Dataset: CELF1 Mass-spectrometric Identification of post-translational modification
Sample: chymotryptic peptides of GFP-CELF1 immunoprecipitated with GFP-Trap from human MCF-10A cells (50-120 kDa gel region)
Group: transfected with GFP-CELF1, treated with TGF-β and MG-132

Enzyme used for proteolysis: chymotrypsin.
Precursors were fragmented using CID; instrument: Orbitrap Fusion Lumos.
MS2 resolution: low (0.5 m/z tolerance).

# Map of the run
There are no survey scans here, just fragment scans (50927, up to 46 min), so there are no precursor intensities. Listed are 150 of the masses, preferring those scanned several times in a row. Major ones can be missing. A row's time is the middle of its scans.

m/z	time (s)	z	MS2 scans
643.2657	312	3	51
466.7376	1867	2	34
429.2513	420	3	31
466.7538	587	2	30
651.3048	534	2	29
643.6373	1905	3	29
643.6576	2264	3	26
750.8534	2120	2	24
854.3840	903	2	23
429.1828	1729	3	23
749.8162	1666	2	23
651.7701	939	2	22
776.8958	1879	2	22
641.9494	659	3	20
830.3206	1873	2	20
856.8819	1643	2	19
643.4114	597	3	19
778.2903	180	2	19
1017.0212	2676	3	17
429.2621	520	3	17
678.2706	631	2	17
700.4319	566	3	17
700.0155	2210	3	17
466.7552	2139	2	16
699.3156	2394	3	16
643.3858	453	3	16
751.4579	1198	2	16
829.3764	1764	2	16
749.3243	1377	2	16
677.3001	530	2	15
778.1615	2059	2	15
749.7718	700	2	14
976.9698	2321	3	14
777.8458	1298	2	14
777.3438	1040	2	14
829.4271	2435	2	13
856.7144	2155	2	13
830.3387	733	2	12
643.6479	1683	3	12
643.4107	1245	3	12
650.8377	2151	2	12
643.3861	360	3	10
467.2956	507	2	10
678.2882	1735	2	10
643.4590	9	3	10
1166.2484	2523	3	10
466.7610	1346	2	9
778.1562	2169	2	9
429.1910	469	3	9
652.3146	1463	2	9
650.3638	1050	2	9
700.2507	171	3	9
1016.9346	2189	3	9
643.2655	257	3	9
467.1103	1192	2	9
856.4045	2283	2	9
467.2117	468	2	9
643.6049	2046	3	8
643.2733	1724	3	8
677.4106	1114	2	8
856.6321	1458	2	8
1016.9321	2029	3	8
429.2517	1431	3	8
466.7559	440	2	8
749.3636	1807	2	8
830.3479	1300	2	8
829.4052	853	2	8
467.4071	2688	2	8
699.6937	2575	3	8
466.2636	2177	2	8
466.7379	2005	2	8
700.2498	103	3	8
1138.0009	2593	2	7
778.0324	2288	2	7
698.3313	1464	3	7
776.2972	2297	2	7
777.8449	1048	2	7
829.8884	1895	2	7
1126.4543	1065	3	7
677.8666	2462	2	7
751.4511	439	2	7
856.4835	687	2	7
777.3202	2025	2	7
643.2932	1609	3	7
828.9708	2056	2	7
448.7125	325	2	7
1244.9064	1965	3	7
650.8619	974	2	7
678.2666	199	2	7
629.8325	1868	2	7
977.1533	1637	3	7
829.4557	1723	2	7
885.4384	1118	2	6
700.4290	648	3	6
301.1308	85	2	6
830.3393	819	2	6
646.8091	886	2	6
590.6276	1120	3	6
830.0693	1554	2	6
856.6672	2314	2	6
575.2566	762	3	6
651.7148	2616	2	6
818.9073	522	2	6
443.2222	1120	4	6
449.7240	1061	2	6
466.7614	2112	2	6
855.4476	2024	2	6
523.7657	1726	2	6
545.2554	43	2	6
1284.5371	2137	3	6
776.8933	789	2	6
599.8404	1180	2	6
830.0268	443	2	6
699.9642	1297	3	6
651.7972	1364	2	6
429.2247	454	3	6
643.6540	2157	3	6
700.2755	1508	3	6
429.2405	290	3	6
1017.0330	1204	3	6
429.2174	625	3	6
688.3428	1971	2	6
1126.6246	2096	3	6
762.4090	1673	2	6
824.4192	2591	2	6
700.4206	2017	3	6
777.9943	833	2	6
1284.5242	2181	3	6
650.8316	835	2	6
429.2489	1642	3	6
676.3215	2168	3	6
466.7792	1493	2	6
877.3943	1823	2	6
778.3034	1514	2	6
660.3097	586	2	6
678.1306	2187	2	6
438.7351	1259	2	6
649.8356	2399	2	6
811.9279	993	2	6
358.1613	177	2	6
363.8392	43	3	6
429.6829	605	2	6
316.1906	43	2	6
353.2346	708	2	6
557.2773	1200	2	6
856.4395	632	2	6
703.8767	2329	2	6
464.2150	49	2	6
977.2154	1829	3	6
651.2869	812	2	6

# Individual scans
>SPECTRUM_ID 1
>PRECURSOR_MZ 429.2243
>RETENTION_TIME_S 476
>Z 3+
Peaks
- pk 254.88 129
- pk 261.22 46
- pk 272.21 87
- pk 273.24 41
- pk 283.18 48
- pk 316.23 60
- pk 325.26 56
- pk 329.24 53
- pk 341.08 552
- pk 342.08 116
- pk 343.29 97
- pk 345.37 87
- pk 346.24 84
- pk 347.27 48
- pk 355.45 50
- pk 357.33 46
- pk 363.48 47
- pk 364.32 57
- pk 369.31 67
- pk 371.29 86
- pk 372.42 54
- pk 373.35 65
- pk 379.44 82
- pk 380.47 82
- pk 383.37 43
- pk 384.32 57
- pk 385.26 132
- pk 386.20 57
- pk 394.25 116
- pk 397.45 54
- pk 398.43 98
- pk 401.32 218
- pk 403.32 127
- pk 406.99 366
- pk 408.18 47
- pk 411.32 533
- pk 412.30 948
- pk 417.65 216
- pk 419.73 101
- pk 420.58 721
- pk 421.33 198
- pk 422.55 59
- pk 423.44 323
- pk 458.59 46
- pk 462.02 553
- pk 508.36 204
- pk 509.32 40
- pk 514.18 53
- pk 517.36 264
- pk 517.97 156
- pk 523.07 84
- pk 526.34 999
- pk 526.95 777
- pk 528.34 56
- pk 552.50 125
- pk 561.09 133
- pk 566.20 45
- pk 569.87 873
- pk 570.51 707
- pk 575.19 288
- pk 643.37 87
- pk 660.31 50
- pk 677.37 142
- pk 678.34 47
Candidate: FSETGAGKHVPR (high, 99%)
Identified fragments: y2 272.21 | y3 371.29 | y8(2+) 411.32 | parent-18(3+) 423.44 | y9(2+) 462.02 | y4 508.36 | y4 13C 509.32 | y10(2+) 526.34 | y11(2+) 569.87

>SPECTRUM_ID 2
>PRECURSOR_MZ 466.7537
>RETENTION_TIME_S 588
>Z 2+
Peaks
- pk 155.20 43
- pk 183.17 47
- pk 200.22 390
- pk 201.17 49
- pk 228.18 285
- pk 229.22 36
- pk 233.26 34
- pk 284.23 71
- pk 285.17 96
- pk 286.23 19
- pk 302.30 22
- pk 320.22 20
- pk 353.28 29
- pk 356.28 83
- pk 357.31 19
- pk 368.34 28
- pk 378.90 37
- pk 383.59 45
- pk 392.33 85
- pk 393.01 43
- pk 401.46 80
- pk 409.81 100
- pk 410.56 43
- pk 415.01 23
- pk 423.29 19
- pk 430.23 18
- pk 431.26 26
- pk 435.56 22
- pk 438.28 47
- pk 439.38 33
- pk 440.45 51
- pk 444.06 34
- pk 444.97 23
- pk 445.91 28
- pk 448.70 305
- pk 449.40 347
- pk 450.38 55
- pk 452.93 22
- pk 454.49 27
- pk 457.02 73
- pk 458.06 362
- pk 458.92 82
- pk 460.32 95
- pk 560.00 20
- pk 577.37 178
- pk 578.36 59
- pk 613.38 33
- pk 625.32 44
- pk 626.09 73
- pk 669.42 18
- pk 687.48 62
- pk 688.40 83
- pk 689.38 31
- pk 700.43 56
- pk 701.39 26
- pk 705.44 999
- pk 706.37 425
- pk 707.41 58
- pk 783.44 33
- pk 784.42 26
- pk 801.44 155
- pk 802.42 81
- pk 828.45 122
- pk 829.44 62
Candidate: NIQKESTL (high, 99%)
Identified fragments: a2 200.22 | b2 228.18 | y2 233.26 | y3-18 302.30 | y3 320.22 | y6(2+) 353.28 | b3 356.28 | b3 13C 357.31 | b7(2+) or y7-17(2+) 401.46 | y7(2+) 409.81 | y4-18 431.26 | y4 449.40 | y4 13C 450.38 | parent-18(2+) 458.06 | y5 577.37 | y5 13C 578.36 | b5 613.38 | y6-18 687.48 | y6-17 688.40 | y6-17 13C 689.38 | b6 700.43 | b6 13C 701.39 | y6 705.44 | y6 13C 706.37 | b7-18 783.44 | b7 801.44 | b7 13C 802.42

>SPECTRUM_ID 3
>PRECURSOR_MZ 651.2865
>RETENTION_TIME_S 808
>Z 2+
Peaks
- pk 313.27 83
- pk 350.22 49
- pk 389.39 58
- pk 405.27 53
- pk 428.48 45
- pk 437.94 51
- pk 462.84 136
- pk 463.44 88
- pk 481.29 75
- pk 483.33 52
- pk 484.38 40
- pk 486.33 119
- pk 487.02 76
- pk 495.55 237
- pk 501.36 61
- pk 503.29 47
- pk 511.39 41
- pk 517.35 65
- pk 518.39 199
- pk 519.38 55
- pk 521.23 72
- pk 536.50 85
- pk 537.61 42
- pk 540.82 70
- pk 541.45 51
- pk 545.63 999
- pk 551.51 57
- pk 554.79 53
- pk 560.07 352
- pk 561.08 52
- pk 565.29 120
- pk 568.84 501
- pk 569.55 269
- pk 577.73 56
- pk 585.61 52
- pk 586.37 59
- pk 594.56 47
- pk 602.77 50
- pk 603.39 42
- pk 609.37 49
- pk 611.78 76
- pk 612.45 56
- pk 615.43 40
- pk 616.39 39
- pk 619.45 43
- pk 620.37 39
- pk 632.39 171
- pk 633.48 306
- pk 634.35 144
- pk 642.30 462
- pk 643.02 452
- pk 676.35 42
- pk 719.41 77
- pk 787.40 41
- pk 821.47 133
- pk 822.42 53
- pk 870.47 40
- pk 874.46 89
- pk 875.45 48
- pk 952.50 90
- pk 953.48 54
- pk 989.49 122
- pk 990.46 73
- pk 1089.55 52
Candidate: PDHMKQHDFF (high, 99%)
Identified fragments: y2 313.27 | b3 350.22 | b4 481.29 | b8(2+) 495.55 | y8-18(2+) 536.50 | y8(2+) 545.63 | y4 565.29 | b9(2+) 568.84 | b5 609.37 | parent-18(2+) 642.30 | y5-17 676.35 | b6-18 719.41 | y6 821.47 | y6 13C 822.42 | b7 874.46 | b7 13C 875.45 | y7 952.50 | y7 13C 953.48 | b8 989.49 | b8 13C 990.46 | y8 1089.55

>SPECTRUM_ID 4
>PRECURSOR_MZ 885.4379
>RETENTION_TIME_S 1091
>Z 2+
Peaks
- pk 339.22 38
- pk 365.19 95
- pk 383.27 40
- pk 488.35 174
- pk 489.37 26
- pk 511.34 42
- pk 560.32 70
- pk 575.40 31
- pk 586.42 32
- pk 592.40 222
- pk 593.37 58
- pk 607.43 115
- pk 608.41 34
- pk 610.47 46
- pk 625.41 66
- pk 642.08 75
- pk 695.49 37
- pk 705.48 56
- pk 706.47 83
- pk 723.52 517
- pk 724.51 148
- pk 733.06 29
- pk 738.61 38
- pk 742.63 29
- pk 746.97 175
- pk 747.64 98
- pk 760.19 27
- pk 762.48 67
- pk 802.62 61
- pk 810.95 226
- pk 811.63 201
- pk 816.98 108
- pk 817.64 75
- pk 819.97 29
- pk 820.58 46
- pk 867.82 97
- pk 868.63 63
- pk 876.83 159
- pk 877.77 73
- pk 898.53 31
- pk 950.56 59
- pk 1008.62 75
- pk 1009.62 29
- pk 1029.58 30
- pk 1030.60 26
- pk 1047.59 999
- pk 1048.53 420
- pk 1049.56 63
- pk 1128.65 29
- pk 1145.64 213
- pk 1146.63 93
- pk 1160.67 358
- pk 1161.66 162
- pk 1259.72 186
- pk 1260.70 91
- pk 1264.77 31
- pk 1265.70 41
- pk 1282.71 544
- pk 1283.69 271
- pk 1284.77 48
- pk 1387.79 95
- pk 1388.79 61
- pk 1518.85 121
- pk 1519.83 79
Candidate: HNMKVLPGMHHPIQM (high, 99%)
Identified fragments: b3-18 365.19 | b3 383.27 | y4 488.35 | y4 13C 489.37 | b4 511.34 | b5-18 592.40 | y5-18 607.43 | b5 610.47 | y5 625.41 | a6 695.49 | b6-18 705.48 | b6-17 706.47 | b6 723.52 | b6 13C 724.51 | b13(2+) 746.97 | y13(2+) 760.19 | y6 762.48 | b14(2+) 810.95 | y14(2+) 816.98 | b7 820.58 | parent-18(2+) 876.83 | y8 950.56 | b9 1008.62 | b9 13C 1009.62 | y9-18 1029.58 | y9 1047.59 | y9 13C 1048.53 | b10-17 1128.65 | b10 1145.64 | b10 13C 1146.63 | y10 1160.67 | y10 13C 1161.66 | y11 1259.72 | y11 13C 1260.70 | b11-18 1264.77 | b11-17 1265.70 | b11 1282.71 | b11 13C 1283.69 | y12 1387.79 | y12 13C 1388.79 | y13 1518.85 | y13 13C 1519.83

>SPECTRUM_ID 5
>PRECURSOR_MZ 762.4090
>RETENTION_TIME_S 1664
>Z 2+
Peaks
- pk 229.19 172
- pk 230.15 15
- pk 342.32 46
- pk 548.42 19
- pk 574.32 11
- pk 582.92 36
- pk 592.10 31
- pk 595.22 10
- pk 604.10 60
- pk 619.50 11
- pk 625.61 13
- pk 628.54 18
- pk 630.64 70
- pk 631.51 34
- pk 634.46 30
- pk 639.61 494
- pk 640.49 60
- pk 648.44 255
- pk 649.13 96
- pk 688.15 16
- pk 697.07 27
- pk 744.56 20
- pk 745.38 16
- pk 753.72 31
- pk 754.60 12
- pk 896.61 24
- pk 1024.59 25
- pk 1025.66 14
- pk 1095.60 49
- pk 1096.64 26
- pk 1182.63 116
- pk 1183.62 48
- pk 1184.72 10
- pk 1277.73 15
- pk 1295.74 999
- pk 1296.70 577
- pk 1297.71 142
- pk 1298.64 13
Candidate: ANTPDRLQQASLPL (high, 99%)
Identified fragments: y2 229.19 | y3 342.32 | b11(2+) 592.10 | b12-18(2+) 639.61 | b12(2+) 648.44 | b13(2+) 697.07 | parent-18(2+) 753.72 | b8 896.61 | b9 1024.59 | b10 1095.60 | b10 13C 1096.64 | b11 1182.63 | b11 13C 1183.62 | b12-18 1277.73 | b12 1295.74 | b12 13C 1296.70

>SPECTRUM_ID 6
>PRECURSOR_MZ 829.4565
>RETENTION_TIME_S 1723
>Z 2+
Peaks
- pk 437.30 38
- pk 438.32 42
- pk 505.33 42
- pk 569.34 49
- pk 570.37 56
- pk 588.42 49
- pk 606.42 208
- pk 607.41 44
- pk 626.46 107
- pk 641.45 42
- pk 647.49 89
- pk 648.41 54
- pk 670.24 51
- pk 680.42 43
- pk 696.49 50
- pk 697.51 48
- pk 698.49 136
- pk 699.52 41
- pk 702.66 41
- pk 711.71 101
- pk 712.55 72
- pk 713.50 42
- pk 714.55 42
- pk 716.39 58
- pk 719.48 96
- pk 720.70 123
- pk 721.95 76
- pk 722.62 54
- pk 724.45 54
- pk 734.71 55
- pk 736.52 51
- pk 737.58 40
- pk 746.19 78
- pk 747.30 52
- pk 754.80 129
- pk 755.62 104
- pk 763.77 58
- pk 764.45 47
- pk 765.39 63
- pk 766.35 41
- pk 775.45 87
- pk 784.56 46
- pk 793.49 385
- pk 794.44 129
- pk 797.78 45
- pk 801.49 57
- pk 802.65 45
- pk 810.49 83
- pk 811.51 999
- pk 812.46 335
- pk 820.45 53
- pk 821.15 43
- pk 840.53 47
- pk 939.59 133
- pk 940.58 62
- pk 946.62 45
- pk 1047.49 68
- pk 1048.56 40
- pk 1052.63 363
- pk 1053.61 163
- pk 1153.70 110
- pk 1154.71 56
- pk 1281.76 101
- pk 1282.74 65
Candidate: AGSPKGTIQVITQGTSL (high, 99%)
Identified fragments: y5 505.33 | y6-18 588.42 | y6 606.42 | y6 13C 607.41 | y7 719.48 | b15(2+) 720.70 | y14(2+) 721.95 | y8-17 801.49 | b9 840.53 | b10 939.59 | b10 13C 940.58 | y9 946.62 | b11 1052.63 | b11 13C 1053.61 | b12 1153.70 | b12 13C 1154.71 | b13 1281.76 | b13 13C 1282.74

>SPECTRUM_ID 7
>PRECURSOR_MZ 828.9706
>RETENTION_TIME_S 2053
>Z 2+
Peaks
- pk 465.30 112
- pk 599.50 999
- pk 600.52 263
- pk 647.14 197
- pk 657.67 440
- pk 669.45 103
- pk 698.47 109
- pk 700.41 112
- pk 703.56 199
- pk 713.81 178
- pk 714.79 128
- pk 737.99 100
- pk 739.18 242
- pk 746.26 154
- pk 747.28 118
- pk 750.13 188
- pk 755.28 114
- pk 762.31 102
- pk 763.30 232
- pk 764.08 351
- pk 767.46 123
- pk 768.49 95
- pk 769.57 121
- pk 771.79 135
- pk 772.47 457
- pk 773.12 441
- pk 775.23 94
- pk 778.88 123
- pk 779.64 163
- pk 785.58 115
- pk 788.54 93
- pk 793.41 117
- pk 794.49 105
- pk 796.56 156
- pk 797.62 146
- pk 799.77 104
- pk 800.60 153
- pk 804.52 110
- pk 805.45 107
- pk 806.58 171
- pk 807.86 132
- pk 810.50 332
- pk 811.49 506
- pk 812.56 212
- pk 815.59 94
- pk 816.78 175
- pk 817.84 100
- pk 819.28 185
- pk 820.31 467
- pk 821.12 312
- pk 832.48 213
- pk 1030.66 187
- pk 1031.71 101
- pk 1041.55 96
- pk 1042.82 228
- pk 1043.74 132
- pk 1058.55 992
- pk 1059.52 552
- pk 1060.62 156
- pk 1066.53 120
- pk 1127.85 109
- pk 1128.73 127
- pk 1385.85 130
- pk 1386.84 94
Candidate: RDVVQAYPEVRIVL (high, 99%)
Identified fragments: y5 599.50 | y5 13C 600.52 | b11(2+) 657.67 | b6 669.45 | parent-18(2+) 820.31 | b7 832.48 | b9-17 or y9-18 1041.55 | b9 1058.55 | y12 1385.85 | y12 13C 1386.84

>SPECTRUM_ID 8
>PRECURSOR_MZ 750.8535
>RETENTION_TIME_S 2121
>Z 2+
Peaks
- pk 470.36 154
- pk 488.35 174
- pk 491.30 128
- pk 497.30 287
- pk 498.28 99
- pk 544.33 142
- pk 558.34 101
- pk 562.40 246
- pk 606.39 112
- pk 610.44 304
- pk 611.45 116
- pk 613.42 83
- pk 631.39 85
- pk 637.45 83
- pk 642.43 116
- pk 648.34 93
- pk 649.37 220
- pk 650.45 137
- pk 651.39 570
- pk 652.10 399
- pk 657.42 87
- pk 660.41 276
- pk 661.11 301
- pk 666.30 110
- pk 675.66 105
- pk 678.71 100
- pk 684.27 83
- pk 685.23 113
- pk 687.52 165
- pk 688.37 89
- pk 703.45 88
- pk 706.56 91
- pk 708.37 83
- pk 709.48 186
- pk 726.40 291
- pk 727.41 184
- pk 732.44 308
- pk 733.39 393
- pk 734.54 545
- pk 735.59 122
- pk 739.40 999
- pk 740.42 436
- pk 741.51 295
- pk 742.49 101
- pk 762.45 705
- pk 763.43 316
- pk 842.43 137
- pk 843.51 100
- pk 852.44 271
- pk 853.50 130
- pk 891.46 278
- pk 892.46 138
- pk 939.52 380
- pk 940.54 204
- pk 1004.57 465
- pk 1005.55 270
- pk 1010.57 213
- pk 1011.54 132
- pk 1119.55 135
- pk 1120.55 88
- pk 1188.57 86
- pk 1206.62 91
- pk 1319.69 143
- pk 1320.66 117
Candidate: SSSTQASIEIDSLY (high, 99%)
Identified fragments: b5 491.30 | y4 497.30 | y4 13C 498.28 | b6-18 544.33 | b6 562.40 | y5 610.44 | y5 13C 611.45 | b7-18 631.39 | b7 649.37 | y6 739.40 | y6 13C 740.42 | b8 762.45 | b8 13C 763.43 | y7 852.44 | y7 13C 853.50 | b9 891.46 | b9 13C 892.46 | y8 939.52 | y8 13C 940.54 | b10 1004.57 | b10 13C 1005.55 | y9 1010.57 | y9 13C 1011.54 | b11 1119.55 | b11 13C 1120.55 | b12-18 1188.57 | b12 1206.62 | b13 1319.69 | b13 13C 1320.66

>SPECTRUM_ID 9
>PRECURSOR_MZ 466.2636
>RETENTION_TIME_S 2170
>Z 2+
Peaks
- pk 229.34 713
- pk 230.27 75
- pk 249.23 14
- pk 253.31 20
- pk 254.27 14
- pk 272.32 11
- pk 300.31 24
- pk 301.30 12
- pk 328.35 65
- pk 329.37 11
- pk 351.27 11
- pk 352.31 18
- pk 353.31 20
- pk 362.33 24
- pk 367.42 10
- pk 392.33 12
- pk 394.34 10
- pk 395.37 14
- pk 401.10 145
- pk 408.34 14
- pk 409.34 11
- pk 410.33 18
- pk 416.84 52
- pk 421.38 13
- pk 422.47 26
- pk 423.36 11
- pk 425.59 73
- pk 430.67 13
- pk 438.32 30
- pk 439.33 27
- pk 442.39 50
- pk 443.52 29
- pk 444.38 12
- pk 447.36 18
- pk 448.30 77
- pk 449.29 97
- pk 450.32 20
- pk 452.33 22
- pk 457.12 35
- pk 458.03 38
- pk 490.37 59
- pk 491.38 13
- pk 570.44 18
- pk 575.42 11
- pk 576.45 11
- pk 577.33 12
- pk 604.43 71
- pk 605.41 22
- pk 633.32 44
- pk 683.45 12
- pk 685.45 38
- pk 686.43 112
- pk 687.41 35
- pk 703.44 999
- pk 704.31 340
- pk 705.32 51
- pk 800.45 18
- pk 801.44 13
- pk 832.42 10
Candidate: TFIQNVPL (high, 99%)
Identified fragments: y2 229.34 | y3 328.35 | b3 362.33 | y4 442.39 | b4 490.37 | b4 13C 491.38 | b5 604.43 | b5 13C 605.41 | b6-18 685.45 | b6-17 686.43 | b6-17 13C 687.41 | b6 703.44 | b6 13C 704.31

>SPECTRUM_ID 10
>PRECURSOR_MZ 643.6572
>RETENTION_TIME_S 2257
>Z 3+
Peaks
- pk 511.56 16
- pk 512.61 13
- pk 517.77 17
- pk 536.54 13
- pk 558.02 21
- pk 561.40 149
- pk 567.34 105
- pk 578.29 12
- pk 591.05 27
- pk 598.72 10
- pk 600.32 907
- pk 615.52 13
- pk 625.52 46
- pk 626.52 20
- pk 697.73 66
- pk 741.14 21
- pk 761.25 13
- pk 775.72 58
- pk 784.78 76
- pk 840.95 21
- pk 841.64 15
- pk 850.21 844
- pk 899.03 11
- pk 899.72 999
Candidate: KGETKAFYPEEISSMVL (fairly high, 90%)
Identified fragments: b15-17(3+) or b15-18(3+) 561.40 | b10-18(2+) or b15(3+) 567.34 | b16(3+) 600.32 | b12(2+) 697.73 | b13(2+) 741.14 | b14(2+) 784.78 | b15-18(2+) 840.95 | b15(2+) 850.21 | b16(2+) 899.72

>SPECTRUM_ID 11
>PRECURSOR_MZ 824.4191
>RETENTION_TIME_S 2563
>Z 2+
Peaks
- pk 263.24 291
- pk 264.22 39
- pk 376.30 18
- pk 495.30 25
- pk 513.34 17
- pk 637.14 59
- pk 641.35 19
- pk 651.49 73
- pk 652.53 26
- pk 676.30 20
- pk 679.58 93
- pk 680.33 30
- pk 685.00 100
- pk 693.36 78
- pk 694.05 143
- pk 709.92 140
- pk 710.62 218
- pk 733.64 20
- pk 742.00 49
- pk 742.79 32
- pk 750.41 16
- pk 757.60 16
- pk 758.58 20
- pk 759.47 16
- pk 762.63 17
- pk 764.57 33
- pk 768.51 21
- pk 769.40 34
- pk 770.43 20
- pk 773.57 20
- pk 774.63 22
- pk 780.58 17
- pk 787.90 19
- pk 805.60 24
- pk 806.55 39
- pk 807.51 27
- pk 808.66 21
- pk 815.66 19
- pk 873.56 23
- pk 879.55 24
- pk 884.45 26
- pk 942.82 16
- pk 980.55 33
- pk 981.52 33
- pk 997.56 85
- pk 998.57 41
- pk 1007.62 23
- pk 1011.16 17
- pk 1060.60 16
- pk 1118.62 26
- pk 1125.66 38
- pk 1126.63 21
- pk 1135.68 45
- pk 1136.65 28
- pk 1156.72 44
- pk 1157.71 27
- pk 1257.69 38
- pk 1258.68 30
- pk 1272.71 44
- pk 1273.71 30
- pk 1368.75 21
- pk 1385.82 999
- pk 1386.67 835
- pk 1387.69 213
Candidate: NDPSVQQDIKFLPF (high, 99%)
Identified fragments: y2 263.24 | y3 376.30 | b5-18 495.30 | b5 513.34 | b6 641.35 | y5 651.49 | y5 13C 652.53 | y12(2+) 709.92 | y6 764.57 | b7 769.40 | b7 13C 770.43 | y7 879.55 | b8 884.45 | b9-17 980.55 | b9 997.56 | b9 13C 998.57 | y8 1007.62 | y9-17 1118.62 | b10 1125.66 | b10 13C 1126.63 | y9 1135.68 | y9 13C 1136.65 | b11 1272.71 | b11 13C 1273.71 | b12-17 1368.75 | b12 1385.82 | b12 13C 1386.67

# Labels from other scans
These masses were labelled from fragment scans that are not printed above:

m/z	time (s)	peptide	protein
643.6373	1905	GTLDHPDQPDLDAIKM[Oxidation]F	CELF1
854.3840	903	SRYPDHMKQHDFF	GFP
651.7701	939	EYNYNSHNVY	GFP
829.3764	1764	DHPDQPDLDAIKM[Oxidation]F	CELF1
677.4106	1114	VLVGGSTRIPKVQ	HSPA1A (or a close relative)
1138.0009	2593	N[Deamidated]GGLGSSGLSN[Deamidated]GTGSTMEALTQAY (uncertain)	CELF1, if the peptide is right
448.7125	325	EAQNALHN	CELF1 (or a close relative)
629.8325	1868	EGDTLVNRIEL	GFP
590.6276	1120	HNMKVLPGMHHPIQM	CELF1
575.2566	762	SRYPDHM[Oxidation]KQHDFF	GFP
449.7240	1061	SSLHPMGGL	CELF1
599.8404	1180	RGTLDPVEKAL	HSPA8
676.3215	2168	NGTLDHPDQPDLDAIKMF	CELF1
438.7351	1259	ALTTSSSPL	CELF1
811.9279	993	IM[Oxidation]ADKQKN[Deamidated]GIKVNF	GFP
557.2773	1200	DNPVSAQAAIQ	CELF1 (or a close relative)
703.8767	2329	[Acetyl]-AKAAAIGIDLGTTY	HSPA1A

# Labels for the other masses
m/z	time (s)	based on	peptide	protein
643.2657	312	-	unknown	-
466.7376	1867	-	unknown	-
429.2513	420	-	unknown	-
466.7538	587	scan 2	NIQKESTL	UBA52 (or a close relative)
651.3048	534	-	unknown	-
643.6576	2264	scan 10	KGETKAFYPEEISSMVL	HSPA1A
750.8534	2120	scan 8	SSSTQASIEIDSLY	HSPA8 (or a close relative)
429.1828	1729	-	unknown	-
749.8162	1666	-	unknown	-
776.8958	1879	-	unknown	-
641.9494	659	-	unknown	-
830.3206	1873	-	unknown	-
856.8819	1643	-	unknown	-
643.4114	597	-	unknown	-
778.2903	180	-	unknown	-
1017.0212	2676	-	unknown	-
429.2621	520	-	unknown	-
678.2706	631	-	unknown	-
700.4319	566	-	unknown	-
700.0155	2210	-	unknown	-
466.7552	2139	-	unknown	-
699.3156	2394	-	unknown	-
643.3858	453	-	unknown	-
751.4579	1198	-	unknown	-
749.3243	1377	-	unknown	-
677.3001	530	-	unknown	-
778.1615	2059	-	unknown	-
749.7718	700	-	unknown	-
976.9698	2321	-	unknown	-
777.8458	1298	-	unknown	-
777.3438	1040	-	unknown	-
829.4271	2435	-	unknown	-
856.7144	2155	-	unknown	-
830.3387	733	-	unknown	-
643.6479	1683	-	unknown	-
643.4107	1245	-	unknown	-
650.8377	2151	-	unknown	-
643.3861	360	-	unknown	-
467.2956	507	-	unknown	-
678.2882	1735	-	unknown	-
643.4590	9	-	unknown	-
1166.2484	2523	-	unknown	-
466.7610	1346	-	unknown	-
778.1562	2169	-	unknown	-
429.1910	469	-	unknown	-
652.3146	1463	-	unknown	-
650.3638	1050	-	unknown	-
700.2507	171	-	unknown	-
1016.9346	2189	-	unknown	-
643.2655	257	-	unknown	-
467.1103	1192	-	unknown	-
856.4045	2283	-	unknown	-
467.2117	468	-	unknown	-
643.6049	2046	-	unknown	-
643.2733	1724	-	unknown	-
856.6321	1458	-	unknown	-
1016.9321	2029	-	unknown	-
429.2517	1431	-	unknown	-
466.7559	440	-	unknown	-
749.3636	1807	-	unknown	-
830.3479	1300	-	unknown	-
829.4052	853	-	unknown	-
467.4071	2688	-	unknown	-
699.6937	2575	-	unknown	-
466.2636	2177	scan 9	TFIQNVPL	HNRNPU
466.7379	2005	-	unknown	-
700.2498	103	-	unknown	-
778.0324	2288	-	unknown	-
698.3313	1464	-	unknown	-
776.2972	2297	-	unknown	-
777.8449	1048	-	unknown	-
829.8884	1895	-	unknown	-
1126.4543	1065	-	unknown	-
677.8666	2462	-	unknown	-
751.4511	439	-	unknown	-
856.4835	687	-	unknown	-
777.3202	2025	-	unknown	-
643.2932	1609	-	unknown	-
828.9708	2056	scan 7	RDVVQAYPEVRIVL	DHX9
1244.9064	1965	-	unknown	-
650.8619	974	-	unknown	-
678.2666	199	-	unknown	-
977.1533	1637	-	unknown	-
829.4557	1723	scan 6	AGSPKGTIQVITQGTSL	PHGDH
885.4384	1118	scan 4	HNMKVLPGMHHPIQM	CELF1
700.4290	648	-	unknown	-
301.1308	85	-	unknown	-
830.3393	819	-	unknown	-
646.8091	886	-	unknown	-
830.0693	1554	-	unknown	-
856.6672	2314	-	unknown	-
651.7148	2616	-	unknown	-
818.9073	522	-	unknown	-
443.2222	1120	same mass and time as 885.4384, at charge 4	HNMKVLPGMHHPIQM	CELF1
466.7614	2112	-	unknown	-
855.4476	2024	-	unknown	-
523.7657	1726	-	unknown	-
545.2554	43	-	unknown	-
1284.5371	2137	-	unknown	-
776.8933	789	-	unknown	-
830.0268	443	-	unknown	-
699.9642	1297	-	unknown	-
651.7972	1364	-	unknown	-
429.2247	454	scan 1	FSETGAGKHVPR	TUBA1A (or a close relative)
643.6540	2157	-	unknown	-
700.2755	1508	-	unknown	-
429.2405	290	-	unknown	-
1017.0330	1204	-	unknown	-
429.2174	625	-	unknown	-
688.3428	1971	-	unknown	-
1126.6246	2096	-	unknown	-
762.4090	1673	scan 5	ANTPDRLQQASLPL	Chymotrypsinogen A (P00766) of Bos taurus, a contaminant
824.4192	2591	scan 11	NDPSVQQDIKFLPF	HSPA5
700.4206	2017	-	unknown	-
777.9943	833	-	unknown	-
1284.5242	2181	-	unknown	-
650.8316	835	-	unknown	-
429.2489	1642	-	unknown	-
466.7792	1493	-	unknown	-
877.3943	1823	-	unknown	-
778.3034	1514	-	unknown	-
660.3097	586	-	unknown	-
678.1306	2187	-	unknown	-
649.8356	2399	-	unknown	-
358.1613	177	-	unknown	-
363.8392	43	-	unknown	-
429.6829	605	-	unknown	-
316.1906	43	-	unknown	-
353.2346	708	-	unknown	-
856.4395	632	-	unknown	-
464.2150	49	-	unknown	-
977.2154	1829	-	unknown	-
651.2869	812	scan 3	PDHMKQHDFF	GFP

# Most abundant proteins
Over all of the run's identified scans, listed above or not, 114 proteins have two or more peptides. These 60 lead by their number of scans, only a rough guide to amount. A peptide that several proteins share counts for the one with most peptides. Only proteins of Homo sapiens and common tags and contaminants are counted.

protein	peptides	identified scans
CUGBP Elav-like family member 1 (CELF1, Q92879)	241	1311
Green fluorescent protein (GFP, P42212, Aequorea victoria)	114	664
Heat shock 70 kDa protein 1A (HSPA1A, P0DMV8)	77	159
Heat shock cognate 71 kDa protein (HSPA8, P11142)	51	137
Heat shock protein HSP 90-beta (HSP90AB1, P08238)	40	56
Tubulin alpha-1A chain (TUBA1A, Q71U36) (or a close relative)	23	36
Chymotrypsinogen A (P00766, Bos taurus), a common contaminant	18	36
Tubulin beta chain (TUBB, P07437)	16	35
Endoplasmic reticulum chaperone BiP (HSPA5, P11021)	22	33
Heterogeneous nuclear ribonucleoprotein U (HNRNPU, Q00839)	24	29
Polypyrimidine tract-binding protein 1 (PTBP1, P26599)	21	27
Keratin, type I cytoskeletal 10 (KRT10, P13645), a common contaminant	21	25
Heat shock protein HSP 90-alpha (HSP90AA1, P07900)	17	24
Polyadenylate-binding protein 1 (PABPC1, P11940)	14	22
Stress-70 protein, mitochondrial (HSPA9, P38646)	19	20
ATP-dependent RNA helicase A (DHX9, Q08211)	16	20
Elongation factor 2 (EEF2, P13639)	16	20
Heat shock 70 kDa protein 4 (HSPA4, P34932)	15	20
Interleukin enhancer-binding factor 3 (ILF3, Q12906)	15	18
Insulin-like growth factor 2 mRNA-binding protein 1 (IGF2BP1, Q9NZI8)	10	18
Keratin, type I cytoskeletal 9 (KRT9, P35527), a common contaminant	15	16
Keratin, type II cytoskeletal 1 (KRT1, P04264), a common contaminant	13	16
Nucleolin (NCL, P19338)	10	15
Ubiquitin-ribosomal protein eL40 fusion protein (UBA52, P62987) (or a close relative)	8	15
T-complex protein 1 subunit eta (CCT7, Q99832)	12	14
Heterogeneous nuclear ribonucleoprotein L (HNRNPL, P14866)	10	12
Heterogeneous nuclear ribonucleoprotein M (HNRNPM, P52272)	10	12
60 kDa heat shock protein, mitochondrial (HSPD1, P10809)	9	12
Transcription intermediary factor 1-beta (TRIM28, Q13263)	10	11
T-complex protein 1 subunit zeta (CCT6A, P40227)	10	11
Heat shock protein 105 kDa (HSPH1, Q92598)	10	10
Pyruvate kinase PKM (PKM, P14618)	10	10
T-complex protein 1 subunit beta (CCT2, P78371)	9	10
Heterogeneous nuclear ribonucleoprotein K (HNRNPK, P61978)	7	10
5'-3' exoribonuclease 2 (XRN2, Q9H0D6)	9	9
T-complex protein 1 subunit delta (CCT4, P50991)	9	9
Heterogeneous nuclear ribonucleoprotein Q (SYNCRIP, O60506)	8	9
Clathrin heavy chain 1 (CLTC, Q00610)	7	9
Heterogeneous nuclear ribonucleoprotein U-like protein 1 (HNRNPUL1, Q9BUJ2)	6	9
Neutral alpha-glucosidase AB (GANAB, Q14697)	7	8
Matrin-3 (MATR3, P43243)	7	8
X-ray repair cross-complementing protein 6 (XRCC6, P12956)	6	8
C-1-tetrahydrofolate synthase, cytoplasmic (MTHFD1, P11586)	5	8
Ubiquitin-like modifier-activating enzyme 1 (UBA1, P22314)	7	7
Protein deacetylase HDAC6 (HDAC6, Q9UBN7)	7	7
Keratin, type II cytoskeletal 2 epidermal (KRT2, P35908), a common contaminant	7	7
Lamin-B1 (LMNB1, P20700)	6	7
D-3-phosphoglycerate dehydrogenase (PHGDH, O43175)	4	7
T-complex protein 1 subunit epsilon (CCT5, P48643)	6	6
ATP-citrate synthase (ACLY, P53396)	6	6
Calnexin (CANX, P27824)	5	6
Poly [ADP-ribose] polymerase 1 (PARP1, P09874)	5	6
Probable ATP-dependent RNA helicase DDX5 (DDX5, P17844)	5	6
Exportin-1 (XPO1, O14980)	5	6
Serine/threonine-protein phosphatase 2A 65 kDa regulatory subunit A alpha isoform (PPP2R1A, P30153)	5	5
Stress-induced-phosphoprotein 1 (STIP1, P31948)	5	5
Transitional endoplasmic reticulum ATPase (VCP, P55072)	5	5
Importin subunit beta-1 (KPNB1, Q14974)	5	5
Exportin-2 (CSE1L, P55060)	5	5
Leucine-rich PPR motif-containing protein, mitochondrial (LRPPRC, P42704)	5	5